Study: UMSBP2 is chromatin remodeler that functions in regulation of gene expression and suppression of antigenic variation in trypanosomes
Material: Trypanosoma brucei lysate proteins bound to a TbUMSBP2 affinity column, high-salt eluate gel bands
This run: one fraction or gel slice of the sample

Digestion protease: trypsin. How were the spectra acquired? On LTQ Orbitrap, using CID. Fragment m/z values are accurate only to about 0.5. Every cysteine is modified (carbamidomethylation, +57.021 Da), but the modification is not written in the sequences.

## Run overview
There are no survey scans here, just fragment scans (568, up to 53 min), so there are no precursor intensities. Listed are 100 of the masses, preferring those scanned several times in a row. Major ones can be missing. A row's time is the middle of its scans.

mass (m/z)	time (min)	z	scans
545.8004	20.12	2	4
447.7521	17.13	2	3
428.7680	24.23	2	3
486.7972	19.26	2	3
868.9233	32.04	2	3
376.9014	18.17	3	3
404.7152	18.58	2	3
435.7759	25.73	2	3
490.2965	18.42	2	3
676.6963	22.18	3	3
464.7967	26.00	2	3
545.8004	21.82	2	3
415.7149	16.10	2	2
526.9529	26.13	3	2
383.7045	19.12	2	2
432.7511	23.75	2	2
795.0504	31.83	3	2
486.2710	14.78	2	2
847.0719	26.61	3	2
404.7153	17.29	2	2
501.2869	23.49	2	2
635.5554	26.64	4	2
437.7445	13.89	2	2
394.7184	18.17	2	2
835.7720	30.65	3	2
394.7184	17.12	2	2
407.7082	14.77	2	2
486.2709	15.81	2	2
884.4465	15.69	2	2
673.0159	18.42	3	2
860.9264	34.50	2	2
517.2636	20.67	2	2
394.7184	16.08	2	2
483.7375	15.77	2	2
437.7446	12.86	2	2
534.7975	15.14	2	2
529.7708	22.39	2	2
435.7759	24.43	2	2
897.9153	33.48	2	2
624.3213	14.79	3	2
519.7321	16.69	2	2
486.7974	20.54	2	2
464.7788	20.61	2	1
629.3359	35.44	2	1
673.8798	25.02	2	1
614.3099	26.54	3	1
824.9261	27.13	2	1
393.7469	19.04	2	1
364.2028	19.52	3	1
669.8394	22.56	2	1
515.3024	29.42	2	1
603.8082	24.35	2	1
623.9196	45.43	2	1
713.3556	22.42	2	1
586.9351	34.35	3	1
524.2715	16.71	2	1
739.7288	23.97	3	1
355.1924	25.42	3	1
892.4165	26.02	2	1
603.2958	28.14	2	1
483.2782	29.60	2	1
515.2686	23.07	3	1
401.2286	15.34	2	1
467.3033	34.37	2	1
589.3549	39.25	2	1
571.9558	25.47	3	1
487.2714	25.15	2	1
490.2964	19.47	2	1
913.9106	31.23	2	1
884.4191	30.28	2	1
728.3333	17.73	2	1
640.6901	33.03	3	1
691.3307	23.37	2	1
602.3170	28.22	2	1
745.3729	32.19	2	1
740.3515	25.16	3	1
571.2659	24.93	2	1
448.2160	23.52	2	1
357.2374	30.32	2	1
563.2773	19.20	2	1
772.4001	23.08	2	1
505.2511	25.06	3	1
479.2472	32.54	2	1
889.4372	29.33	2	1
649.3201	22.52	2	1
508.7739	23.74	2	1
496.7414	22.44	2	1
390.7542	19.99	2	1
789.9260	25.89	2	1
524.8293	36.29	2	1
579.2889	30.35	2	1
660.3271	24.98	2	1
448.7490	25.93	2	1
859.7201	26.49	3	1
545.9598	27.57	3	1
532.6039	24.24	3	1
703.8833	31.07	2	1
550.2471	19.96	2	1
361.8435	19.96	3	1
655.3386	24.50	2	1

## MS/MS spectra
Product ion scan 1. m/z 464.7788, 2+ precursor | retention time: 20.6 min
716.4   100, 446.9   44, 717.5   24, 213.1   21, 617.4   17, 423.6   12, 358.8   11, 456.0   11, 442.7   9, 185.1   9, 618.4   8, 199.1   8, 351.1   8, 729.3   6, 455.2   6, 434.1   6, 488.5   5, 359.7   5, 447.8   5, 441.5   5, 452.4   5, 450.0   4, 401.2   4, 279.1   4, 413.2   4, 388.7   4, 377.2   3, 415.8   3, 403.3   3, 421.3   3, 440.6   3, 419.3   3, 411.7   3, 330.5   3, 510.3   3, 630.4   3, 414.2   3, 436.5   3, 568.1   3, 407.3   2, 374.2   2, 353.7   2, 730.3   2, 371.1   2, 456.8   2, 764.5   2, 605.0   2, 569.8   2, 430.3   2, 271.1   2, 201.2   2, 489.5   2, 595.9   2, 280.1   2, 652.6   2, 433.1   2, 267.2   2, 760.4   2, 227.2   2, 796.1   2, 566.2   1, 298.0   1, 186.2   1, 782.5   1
Best candidate: VLVENNIK
Reliability: fairly high, 95%
Lower-ranked matches: none found
From: Nucleosome assembly protein (TB927.1.2210, Q4GZ00)
Fragment ions: 185.1 a2; 213.1 b2; 358.8 y6++; 374.2 y3; 441.5 b4; 456.0 precursor-H2O++; 617.4 y5; 618.4 y5 iso1; 716.4 y6; 717.5 y6 iso1; 764.5 b7-H2O

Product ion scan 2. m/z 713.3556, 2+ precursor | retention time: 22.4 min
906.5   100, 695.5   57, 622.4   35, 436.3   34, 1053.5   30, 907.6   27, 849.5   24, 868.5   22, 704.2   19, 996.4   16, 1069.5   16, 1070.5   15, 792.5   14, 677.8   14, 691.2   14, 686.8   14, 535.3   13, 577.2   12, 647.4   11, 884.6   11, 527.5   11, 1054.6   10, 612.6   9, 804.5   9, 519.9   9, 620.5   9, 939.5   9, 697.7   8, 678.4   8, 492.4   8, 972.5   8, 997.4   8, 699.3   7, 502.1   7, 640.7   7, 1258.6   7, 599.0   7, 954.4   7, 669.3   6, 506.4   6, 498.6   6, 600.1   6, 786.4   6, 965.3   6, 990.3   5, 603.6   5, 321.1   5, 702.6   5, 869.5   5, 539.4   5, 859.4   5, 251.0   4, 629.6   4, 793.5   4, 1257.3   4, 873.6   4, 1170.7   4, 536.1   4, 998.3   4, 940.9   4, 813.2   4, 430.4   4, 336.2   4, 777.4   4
Best candidate: APSTYGGGLSVSSSR
Reliability: high, 99%
Lower-ranked matches: none found
From: Keratin, type I cytoskeletal 14 (KRT14, P02533, Homo sapiens) (or a close relative), a common contaminant
Fragment ions: 436.3 y4; 492.4 a5; 535.3 y5; 577.2 b6; 620.5 y13-H2O++; 622.4 y6; 677.8 y14++; 691.2 b8; 704.2 precursor-H2O++; 786.4 b9-H2O; 792.5 y8; 793.5 y8 iso1; 804.5 b9; 849.5 y9; 873.6 b10-H2O; 906.5 y10; 907.6 y10 iso1; 972.5 b11-H2O; 1069.5 y11; 1170.7 y12

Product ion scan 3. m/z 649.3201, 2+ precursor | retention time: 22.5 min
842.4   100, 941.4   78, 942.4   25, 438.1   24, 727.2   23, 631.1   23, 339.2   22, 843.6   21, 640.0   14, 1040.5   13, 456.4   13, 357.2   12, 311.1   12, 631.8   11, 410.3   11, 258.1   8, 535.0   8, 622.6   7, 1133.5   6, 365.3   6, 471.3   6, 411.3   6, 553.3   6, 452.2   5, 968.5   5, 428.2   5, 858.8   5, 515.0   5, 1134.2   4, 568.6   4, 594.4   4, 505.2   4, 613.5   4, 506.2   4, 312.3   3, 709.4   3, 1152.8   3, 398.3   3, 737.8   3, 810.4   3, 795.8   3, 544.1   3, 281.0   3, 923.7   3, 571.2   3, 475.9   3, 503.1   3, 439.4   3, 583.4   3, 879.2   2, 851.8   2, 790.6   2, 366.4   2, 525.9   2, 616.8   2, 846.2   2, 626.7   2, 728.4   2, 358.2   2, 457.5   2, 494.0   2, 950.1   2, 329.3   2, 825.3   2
Best candidate: EGAVVDSSTSAFK
Reliability: high, 99%
Lower-ranked matches: none found
From: Phosphotransferase (Tb10.70.5800, Q38C41)
Fragment ions: 258.1 b3; 329.3 a4; 339.2 b4-H2O; 357.2 b4; 358.2 b4 iso1; 365.3 y3; 428.2 a5; 438.1 b5-H2O; 452.2 y4; 456.4 b5; 457.5 b5 iso1; 471.3 y9++; 571.2 b6; 709.4 y7-H2O; 727.2 y7 or b8-H2O; 825.3 y8-NH3; 842.4 y8; 843.6 y8 iso1; 941.4 y9; 942.4 y9 iso1; 1040.5 y10; 1133.5 b12-H2O

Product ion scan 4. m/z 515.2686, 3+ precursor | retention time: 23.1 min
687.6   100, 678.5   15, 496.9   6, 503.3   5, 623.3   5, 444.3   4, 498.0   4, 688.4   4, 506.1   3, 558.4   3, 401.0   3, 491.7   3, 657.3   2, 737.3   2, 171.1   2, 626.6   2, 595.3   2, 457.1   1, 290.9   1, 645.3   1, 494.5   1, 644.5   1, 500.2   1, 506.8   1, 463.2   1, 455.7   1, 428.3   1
Best candidate: AVEELDDKESPLAK
Reliability: fairly high, 90%
Lower-ranked matches: none found
From: Polyadenylate-binding protein (Tb09.211.2150, Q38DU2)
Fragment ions: 444.3 y8++; 491.7 y13+++; 558.4 y10++; 623.3 y11++; 657.3 b6; 678.5 y12-H2O++; 687.6 y12++

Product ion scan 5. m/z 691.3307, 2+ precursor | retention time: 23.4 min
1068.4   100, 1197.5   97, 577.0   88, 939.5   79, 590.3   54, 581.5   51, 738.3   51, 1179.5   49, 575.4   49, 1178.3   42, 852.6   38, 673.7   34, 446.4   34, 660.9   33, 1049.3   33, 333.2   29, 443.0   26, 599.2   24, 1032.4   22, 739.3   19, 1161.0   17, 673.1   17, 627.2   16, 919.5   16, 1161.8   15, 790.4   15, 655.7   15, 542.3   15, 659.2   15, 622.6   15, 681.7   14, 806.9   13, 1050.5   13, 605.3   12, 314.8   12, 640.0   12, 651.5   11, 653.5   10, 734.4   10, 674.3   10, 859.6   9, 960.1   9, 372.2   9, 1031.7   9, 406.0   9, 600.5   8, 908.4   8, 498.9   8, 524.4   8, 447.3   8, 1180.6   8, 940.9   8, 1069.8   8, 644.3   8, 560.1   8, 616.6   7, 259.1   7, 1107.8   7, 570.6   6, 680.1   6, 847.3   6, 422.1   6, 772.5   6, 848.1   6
Best candidate: ALEESNYELEGK
Reliability: high, 99%
Lower-ranked matches: none found
From: Keratin, type I cytoskeletal 10 (KRT10, P13645, Homo sapiens) (or a close relative), a common contaminant
Fragment ions: 333.2 y3; 443.0 b4; 446.4 y4; 447.3 y4 iso1; 575.4 y5; 599.2 y10++; 627.2 b6-NH3; 644.3 b6; 655.7 y11++; 738.3 y6; 739.3 y6 iso1; 790.4 b7-NH3; 852.6 y7; 908.4 a8; 939.5 y8; 1032.4 b9-NH3; 1049.3 b9; 1050.5 b9 iso1; 1068.4 y9; 1178.3 b10; 1197.5 y10

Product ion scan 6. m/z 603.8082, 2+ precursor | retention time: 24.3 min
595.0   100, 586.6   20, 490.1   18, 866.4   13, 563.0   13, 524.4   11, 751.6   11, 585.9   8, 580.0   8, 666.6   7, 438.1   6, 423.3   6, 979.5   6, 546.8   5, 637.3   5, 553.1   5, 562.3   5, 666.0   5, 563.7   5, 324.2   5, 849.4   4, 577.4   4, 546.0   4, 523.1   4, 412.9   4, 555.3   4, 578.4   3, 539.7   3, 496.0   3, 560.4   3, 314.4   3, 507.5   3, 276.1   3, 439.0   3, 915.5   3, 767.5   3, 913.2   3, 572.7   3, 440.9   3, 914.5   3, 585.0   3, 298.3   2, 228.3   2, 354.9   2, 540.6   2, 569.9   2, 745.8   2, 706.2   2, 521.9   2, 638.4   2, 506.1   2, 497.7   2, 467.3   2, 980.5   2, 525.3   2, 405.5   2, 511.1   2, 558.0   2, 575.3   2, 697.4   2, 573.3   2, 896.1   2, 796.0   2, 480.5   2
Best candidate: QVLDNLTM(+15.99)EK
Reliability: high, 99%
Lower-ranked matches: none found
From: Keratin, type I cytoskeletal 9 (KRT9, P35527, Homo sapiens) (or a close relative), a common contaminant
Fragment ions: 228.3 b2; 276.1 y2; 324.2 b3-NH3; 423.3 y3; 438.1 b4-H2O; 490.1 y8++; 524.4 y4; 525.3 y4 iso1; 595.0 precursor-H2O++; 637.3 y5; 638.4 y5 iso1; 751.6 y6; 767.5 b7-NH3; 849.4 y7-NH3; 866.4 y7; 914.5 b8-NH3; 979.5 y8; 980.5 y8 iso1

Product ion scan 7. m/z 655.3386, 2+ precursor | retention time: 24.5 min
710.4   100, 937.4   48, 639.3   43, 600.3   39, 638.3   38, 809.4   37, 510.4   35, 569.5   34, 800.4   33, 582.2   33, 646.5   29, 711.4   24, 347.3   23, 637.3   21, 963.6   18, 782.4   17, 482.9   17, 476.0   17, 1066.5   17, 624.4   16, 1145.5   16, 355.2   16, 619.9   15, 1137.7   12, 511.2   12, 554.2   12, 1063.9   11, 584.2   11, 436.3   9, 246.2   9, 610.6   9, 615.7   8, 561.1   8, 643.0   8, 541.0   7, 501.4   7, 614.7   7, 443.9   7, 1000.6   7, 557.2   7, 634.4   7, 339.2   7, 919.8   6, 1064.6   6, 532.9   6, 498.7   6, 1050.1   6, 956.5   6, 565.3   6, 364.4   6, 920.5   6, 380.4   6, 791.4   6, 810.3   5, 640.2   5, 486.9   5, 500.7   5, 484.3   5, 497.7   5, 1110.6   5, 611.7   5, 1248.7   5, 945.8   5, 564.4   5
Best candidate: ATAEQVAEYTVK
Reliability: high, 99%
Lower-ranked matches: none found
From: a variant or close relative of Fructose-bisphosphate aldolase, glycosomal (ALD, P07752)
Fragment ions: 246.2 y2; 347.3 y3; 355.2 b4-H2O; 484.3 b5-NH3; 501.4 b5; 510.4 y4; 511.2 y4 iso1; 569.5 y10++; 582.2 b6-H2O; 600.3 b6; 619.9 y11++; 639.3 y5; 640.2 y5 iso1; 646.5 precursor-H2O++; 710.4 y6; 711.4 y6 iso1; 782.4 b8-H2O; 791.4 y7-H2O; 800.4 b8; 809.4 y7; 810.3 y7 iso1; 937.4 y8; 963.6 b9; 1064.6 b10; 1066.5 y9; 1137.7 y10; 1145.5 b11-H2O

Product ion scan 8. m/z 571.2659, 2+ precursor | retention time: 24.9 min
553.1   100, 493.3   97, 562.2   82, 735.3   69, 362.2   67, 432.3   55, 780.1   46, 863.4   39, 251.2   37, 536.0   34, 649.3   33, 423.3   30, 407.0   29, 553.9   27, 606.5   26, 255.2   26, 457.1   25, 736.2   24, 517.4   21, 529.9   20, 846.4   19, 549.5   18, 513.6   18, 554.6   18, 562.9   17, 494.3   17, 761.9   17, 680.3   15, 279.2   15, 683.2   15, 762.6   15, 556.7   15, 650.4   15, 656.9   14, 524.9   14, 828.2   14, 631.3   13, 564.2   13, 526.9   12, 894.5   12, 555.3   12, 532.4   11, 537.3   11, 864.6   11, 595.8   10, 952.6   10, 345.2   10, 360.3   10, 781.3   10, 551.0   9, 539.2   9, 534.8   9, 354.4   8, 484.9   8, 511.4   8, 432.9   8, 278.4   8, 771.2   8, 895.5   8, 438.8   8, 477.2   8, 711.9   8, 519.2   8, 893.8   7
Best candidate: DYQELMNTK
Reliability: high, 99%
Lower-ranked matches: none found
From: Keratin, type II cytoskeletal 1 (KRT1, P04264, Homo sapiens) (or a close relative), a common contaminant
Fragment ions: 251.2 a2; 279.2 b2; 345.2 y3-NH3; 362.2 y3; 407.0 b3; 432.3 y7++; 493.3 y4; 494.3 y4 iso1; 519.2 b4-NH3; 536.0 b4; 562.2 precursor-H2O++; 631.3 b5-H2O; 649.3 b5; 650.4 b5 iso1; 735.3 y6; 736.2 y6 iso1; 780.1 b6; 846.4 y7-NH3; 863.4 y7; 864.6 y7 iso1; 894.5 b7; 895.5 b7 iso1

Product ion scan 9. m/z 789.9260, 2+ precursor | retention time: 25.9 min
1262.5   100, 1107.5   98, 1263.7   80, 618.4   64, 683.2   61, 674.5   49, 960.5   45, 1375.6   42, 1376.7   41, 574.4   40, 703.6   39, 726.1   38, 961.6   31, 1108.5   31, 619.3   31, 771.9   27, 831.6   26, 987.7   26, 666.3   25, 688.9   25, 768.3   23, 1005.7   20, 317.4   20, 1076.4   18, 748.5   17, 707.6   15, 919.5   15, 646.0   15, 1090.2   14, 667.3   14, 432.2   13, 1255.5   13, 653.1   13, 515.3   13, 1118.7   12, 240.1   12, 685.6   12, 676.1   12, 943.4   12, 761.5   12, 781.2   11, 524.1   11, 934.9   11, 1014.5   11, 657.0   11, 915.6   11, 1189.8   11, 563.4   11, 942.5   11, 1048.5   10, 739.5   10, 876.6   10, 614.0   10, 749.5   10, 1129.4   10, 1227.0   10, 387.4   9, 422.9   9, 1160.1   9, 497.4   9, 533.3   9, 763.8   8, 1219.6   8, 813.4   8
Best candidate: TIEKFEKEAADIGK
Reliability: high, 99%
Lower-ranked matches: none found
From: Elongation factor 1-alpha 1 (TEF1, P86934)
Fragment ions: 317.4 y3; 432.2 y4; 574.4 y6; 618.4 y11++; 683.2 y12++; 703.6 y7; 739.5 y13++; 748.5 b6; 749.5 b6 iso1; 781.2 precursor-H2O++; 813.4 y8-H2O; 831.6 y8; 876.6 b7; 942.5 y9-H2O; 943.4 y9-NH3; 960.5 y9; 961.6 y9 iso1; 987.7 b8-H2O; 1005.7 b8; 1107.5 y10; 1108.5 y10 iso1; 1262.5 b11; 1263.7 b11 iso1; 1375.6 b12; 1376.7 b12 iso1

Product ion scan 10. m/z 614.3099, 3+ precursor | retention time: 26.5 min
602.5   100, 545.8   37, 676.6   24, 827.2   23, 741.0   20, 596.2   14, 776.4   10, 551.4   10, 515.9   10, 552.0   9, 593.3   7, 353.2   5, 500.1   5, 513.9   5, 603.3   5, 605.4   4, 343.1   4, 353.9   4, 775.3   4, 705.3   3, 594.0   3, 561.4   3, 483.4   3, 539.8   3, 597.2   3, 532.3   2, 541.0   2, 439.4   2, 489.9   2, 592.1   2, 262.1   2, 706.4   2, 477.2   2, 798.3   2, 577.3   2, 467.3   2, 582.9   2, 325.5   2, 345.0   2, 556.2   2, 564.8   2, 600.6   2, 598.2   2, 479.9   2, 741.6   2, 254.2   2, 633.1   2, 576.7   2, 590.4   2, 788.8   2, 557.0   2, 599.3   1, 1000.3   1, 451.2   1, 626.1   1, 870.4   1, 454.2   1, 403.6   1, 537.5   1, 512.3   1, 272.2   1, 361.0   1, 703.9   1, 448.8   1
Best candidate: STTAESYAPIDPAAYKR
Reliability: high, 99%
Lower-ranked matches: none found
From: Microtubule-associated protein 2 (Tb10.v4.0052, Q4FKN8)
Fragment ions: 262.1 a3; 353.2 y6++; 515.9 y9++; 545.8 y15-H2O+++; 551.4 y10++; 676.6 y12++; 705.3 y6; 741.0 y13++; 776.4 y14++; 827.2 y15++

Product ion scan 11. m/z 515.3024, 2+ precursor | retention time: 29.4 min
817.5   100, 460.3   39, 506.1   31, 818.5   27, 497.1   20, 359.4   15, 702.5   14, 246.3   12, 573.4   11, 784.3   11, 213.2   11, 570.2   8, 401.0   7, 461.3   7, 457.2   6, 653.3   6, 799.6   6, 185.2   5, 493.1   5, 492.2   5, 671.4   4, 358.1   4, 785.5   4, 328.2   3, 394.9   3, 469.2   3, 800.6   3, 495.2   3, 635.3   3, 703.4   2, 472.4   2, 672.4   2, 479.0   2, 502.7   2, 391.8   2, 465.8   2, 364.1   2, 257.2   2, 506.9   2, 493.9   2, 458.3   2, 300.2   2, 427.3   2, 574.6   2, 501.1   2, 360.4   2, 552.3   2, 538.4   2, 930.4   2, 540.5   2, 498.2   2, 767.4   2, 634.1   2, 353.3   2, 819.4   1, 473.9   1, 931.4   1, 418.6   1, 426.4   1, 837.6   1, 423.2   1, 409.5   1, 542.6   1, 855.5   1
Best candidate: VLDELTLAR
Reliability: high, 99%
Lower-ranked matches: none found
From: Keratin, type I cytoskeletal 16 (KRT16, P08779, Homo sapiens) (or a close relative), a common contaminant
Fragment ions: 185.2 a2; 213.2 b2; 246.3 y2; 328.2 b3; 359.4 y3; 360.4 y3 iso1; 457.2 b4; 458.3 b4 iso1; 460.3 y4; 461.3 y4 iso1; 465.8 y8++; 506.1 precursor-H2O++; 570.2 b5; 573.4 y5; 653.3 b6-H2O; 671.4 b6; 672.4 b6 iso1; 702.5 y6; 703.4 y6 iso1; 784.3 b7; 785.5 b7 iso1; 799.6 y7-H2O; 800.6 y7-H2O iso1; 817.5 y7; 818.5 y7 iso1

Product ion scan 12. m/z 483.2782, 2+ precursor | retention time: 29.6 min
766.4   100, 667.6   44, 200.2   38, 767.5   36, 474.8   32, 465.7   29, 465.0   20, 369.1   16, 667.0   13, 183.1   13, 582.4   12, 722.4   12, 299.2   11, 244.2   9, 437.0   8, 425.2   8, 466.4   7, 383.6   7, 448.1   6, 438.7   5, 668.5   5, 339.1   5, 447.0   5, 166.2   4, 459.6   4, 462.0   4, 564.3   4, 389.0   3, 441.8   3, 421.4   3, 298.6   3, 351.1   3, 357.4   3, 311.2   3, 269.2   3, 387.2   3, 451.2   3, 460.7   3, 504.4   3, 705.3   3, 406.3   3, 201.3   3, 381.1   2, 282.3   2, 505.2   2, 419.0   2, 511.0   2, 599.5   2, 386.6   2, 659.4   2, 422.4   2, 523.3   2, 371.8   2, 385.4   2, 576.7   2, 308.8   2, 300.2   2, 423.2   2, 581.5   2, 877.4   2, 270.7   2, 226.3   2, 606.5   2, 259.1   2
Best candidate: AQVYFLPK
Reliability: high, 99%
Lower-ranked matches: none found
From: Adenosylhomocysteinase (Tb11.01.1350, Q383X0)
Fragment ions: 183.1 b2-NH3; 200.2 b2; 244.2 y2; 282.3 b3-NH3; 299.2 b3; 357.4 y3; 504.4 y4; 667.6 y5; 668.5 y5 iso1; 705.3 b6-NH3; 722.4 b6; 766.4 y6; 767.5 y6 iso1

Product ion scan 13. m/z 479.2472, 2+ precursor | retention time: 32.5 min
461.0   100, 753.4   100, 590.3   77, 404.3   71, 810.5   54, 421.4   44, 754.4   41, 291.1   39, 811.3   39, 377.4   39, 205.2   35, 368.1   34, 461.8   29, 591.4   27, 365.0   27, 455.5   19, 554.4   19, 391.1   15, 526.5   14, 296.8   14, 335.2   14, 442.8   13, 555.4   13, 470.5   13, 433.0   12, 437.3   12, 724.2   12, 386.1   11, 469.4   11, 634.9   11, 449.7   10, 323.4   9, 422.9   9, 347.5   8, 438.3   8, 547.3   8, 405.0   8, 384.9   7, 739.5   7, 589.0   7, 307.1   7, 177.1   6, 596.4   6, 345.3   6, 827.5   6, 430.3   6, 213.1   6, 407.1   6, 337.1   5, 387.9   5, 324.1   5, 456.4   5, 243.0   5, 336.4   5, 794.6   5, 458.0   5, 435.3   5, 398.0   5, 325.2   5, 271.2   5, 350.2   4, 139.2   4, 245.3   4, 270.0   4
Best candidate: FGYWGLSK
Reliability: high, 99%
Lower-ranked matches: none found
From: ATP-dependent 6-phosphofructokinase (pfk, O15648)
Fragment ions: 177.1 a2; 205.2 b2; 350.2 b3-H2O; 368.1 b3; 377.4 y6++; 404.3 y4; 470.5 precursor-H2O++; 554.4 b4; 590.3 y5; 591.4 y5 iso1; 724.2 b6; 753.4 y6; 754.4 y6 iso1; 810.5 y7

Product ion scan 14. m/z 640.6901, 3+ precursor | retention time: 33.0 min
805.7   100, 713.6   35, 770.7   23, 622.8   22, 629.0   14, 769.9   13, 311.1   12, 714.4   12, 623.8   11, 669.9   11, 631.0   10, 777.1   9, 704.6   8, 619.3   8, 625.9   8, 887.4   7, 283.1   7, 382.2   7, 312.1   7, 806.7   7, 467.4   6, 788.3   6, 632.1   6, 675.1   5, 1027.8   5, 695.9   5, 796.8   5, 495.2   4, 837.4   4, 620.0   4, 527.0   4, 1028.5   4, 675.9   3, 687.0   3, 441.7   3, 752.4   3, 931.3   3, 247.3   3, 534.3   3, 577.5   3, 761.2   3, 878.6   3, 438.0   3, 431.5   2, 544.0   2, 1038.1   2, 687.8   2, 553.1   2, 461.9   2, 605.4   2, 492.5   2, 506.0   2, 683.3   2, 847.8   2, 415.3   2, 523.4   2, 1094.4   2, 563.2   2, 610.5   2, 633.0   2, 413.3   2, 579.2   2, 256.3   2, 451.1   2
Best candidate: FYALSTPLPTPITNEKK
Reliability: high, 99%
Lower-ranked matches: none found
From: Calreticulin (Tb08.10K10.160, Q57YU3)
Fragment ions: 283.1 a2; 311.1 b2; 382.2 b3; 495.2 b4; 619.3 y5; 669.9 y12++; 683.3 b6; 704.6 y13-H2O++; 713.6 y13++; 769.9 y14++; 805.7 y15++; 1027.8 y9

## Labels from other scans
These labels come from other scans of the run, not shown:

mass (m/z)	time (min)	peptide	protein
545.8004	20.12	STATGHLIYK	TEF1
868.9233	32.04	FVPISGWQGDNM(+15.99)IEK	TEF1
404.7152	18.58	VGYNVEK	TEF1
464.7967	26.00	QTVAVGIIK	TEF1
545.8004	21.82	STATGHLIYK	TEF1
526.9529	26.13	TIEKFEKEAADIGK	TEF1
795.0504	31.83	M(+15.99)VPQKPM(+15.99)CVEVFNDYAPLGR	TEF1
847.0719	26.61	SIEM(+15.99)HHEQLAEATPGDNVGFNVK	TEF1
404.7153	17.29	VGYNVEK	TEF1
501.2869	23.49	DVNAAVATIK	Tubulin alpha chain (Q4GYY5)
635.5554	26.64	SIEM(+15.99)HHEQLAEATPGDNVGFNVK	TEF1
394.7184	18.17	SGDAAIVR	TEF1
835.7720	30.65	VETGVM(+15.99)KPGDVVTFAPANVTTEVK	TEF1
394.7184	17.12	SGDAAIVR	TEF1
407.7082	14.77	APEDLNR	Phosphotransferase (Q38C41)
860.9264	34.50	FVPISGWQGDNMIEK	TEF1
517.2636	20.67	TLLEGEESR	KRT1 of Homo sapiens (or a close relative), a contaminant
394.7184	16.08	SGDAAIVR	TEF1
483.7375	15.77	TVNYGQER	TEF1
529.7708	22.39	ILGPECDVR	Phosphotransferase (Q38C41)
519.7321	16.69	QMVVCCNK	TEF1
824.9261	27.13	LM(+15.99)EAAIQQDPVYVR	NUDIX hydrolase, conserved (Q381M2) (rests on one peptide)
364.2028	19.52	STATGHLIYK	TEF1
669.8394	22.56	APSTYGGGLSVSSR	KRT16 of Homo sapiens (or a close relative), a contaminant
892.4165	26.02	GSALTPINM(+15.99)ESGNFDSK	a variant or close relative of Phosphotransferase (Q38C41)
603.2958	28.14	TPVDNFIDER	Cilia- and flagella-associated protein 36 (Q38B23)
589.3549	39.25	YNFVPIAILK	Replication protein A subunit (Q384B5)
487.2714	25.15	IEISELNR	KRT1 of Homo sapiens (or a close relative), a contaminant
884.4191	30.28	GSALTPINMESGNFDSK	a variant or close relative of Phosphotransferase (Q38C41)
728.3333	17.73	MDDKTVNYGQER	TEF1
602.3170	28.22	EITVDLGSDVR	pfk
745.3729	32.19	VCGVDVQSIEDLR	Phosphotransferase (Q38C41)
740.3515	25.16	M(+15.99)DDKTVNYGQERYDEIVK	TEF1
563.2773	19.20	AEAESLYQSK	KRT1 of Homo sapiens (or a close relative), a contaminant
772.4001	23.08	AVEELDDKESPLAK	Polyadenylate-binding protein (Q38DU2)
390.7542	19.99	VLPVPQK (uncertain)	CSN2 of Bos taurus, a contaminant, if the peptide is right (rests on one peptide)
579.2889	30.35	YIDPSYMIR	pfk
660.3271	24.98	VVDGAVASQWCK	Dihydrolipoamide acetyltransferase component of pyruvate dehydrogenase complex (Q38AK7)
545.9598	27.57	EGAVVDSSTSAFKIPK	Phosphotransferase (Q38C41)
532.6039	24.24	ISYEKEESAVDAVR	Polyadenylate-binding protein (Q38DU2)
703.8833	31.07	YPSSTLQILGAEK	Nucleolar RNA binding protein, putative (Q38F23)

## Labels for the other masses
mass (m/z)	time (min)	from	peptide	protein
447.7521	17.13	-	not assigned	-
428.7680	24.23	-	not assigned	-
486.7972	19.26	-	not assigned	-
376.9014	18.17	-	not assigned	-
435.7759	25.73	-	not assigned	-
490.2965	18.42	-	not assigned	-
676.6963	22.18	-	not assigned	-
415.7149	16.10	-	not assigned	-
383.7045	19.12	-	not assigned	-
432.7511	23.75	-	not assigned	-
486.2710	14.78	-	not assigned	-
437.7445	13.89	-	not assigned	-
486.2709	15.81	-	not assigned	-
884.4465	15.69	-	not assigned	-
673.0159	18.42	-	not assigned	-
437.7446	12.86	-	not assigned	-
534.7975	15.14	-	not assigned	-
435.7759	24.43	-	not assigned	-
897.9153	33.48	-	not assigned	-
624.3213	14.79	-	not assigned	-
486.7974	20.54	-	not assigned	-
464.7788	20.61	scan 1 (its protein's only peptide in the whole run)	VLVENNIK	Nucleosome assembly protein (Q4GZ00) (rests on one peptide)
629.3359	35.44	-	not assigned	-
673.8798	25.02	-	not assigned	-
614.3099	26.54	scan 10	STTAESYAPIDPAAYKR	Microtubule-associated protein 2 (Q4FKN8)
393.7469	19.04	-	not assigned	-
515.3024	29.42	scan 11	VLDELTLAR	KRT16 of Homo sapiens (or a close relative), a contaminant
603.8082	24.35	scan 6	QVLDNLTM(+15.99)EK	KRT9 of Homo sapiens (or a close relative), a contaminant
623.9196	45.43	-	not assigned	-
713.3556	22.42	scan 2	APSTYGGGLSVSSSR	KRT14 of Homo sapiens (or a close relative), a contaminant
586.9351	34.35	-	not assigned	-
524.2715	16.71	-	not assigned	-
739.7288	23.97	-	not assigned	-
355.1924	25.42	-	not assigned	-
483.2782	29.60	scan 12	AQVYFLPK	Adenosylhomocysteinase (Q383X0)
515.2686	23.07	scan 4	AVEELDDKESPLAK	Polyadenylate-binding protein (Q38DU2)
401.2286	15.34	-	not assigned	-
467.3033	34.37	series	probably an ethoxylated polymer, one of a series with steps of C2H4O	-
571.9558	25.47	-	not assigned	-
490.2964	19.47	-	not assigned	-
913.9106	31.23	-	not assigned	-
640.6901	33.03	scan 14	FYALSTPLPTPITNEKK	Tb08.10K10.160
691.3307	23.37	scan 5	ALEESNYELEGK	KRT10 of Homo sapiens (or a close relative), a contaminant
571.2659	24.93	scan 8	DYQELMNTK	KRT1 of Homo sapiens (or a close relative), a contaminant
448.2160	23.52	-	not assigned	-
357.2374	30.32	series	probably an ethoxylated polymer, one of a series with steps of C2H4O	-
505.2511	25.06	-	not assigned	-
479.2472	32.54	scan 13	FGYWGLSK	pfk
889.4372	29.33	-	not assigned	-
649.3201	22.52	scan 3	EGAVVDSSTSAFK	Phosphotransferase (Q38C41)
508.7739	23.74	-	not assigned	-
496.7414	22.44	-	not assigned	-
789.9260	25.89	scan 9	TIEKFEKEAADIGK	TEF1
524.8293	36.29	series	probably an ethoxylated polymer, one of a series with steps of C2H4O	-
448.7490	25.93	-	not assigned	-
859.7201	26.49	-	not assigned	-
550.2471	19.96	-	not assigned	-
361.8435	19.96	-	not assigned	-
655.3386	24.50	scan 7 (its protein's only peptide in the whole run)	ATAEQVAEYTVK	a variant or close relative of ALD (rests on one peptide)

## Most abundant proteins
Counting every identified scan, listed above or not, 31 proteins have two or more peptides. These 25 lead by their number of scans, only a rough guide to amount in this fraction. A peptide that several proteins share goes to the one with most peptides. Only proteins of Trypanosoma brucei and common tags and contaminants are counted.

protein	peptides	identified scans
Elongation factor 1-alpha 1 (TEF1, P86934)	22	77
Phosphotransferase (Tb10.70.5800, Q38C41)	17	26
Keratin, type II cytoskeletal 1 (KRT1, P04264, Homo sapiens), a common contaminant	17	20
ATP-dependent 6-phosphofructokinase (pfk, O15648)	15	18
Keratin, type I cytoskeletal 10 (KRT10, P13645, Homo sapiens), a common contaminant	15	15
Polyadenylate-binding protein (Tb09.211.2150, Q38DU2)	9	12
Trypsin (P00761, Sus scrofa), a common contaminant	3	12
Tubulin alpha chain (TB927.1.2340, Q4GYY5)	9	11
Keratin, type I cytoskeletal 9 (KRT9, P35527, Homo sapiens), a common contaminant	8	11
Keratin, type II cytoskeletal 2 epidermal (KRT2, P35908, Homo sapiens), a common contaminant	7	8
Aminopeptidase, putative (Tb10.61.1870, Q387N9)	7	8
Keratin, type I cytoskeletal 16 (KRT16, P08779, Homo sapiens), a common contaminant	7	7
Dihydrolipoamide acetyltransferase component of pyruvate dehydrogenase complex (Tb10.6k15.3080, Q38AK7)	6	7
Tubulin beta chain (TB927.1.2330, Q4GYY6)	6	7
Nucleolar RNA binding protein, putative (Tb09.160.3820, Q38F23)	6	6
Keratin, type II cytoskeletal 6A (KRT6A, P02538, Homo sapiens), a common contaminant	5	6
Adenosylhomocysteinase (Tb11.01.1350, Q383X0)	5	5
Flagellum targeting protein kharon1 (Tb10.6k15.1500, Q38A80)	4	4
Microtubule-associated protein 2 (Tb10.v4.0052, Q4FKN8)	2	4
Trypanothione reductase (TPR, P39051)	3	3
Chaperonin HSP60, mitochondrial (HSP60, Q37683)	3	3
Alpha-2-HS-glycoprotein (AHSG, P12763, Bos taurus), a common contaminant	3	3
Uncharacterized protein (Tb05.1P6.770, Q57ZP7)	3	3
Replication protein A subunit (Tb11.01.0870, Q384B5)	3	3
aspartyl aminopeptidase (Tb03.3K10.500, Q57V45)	3	3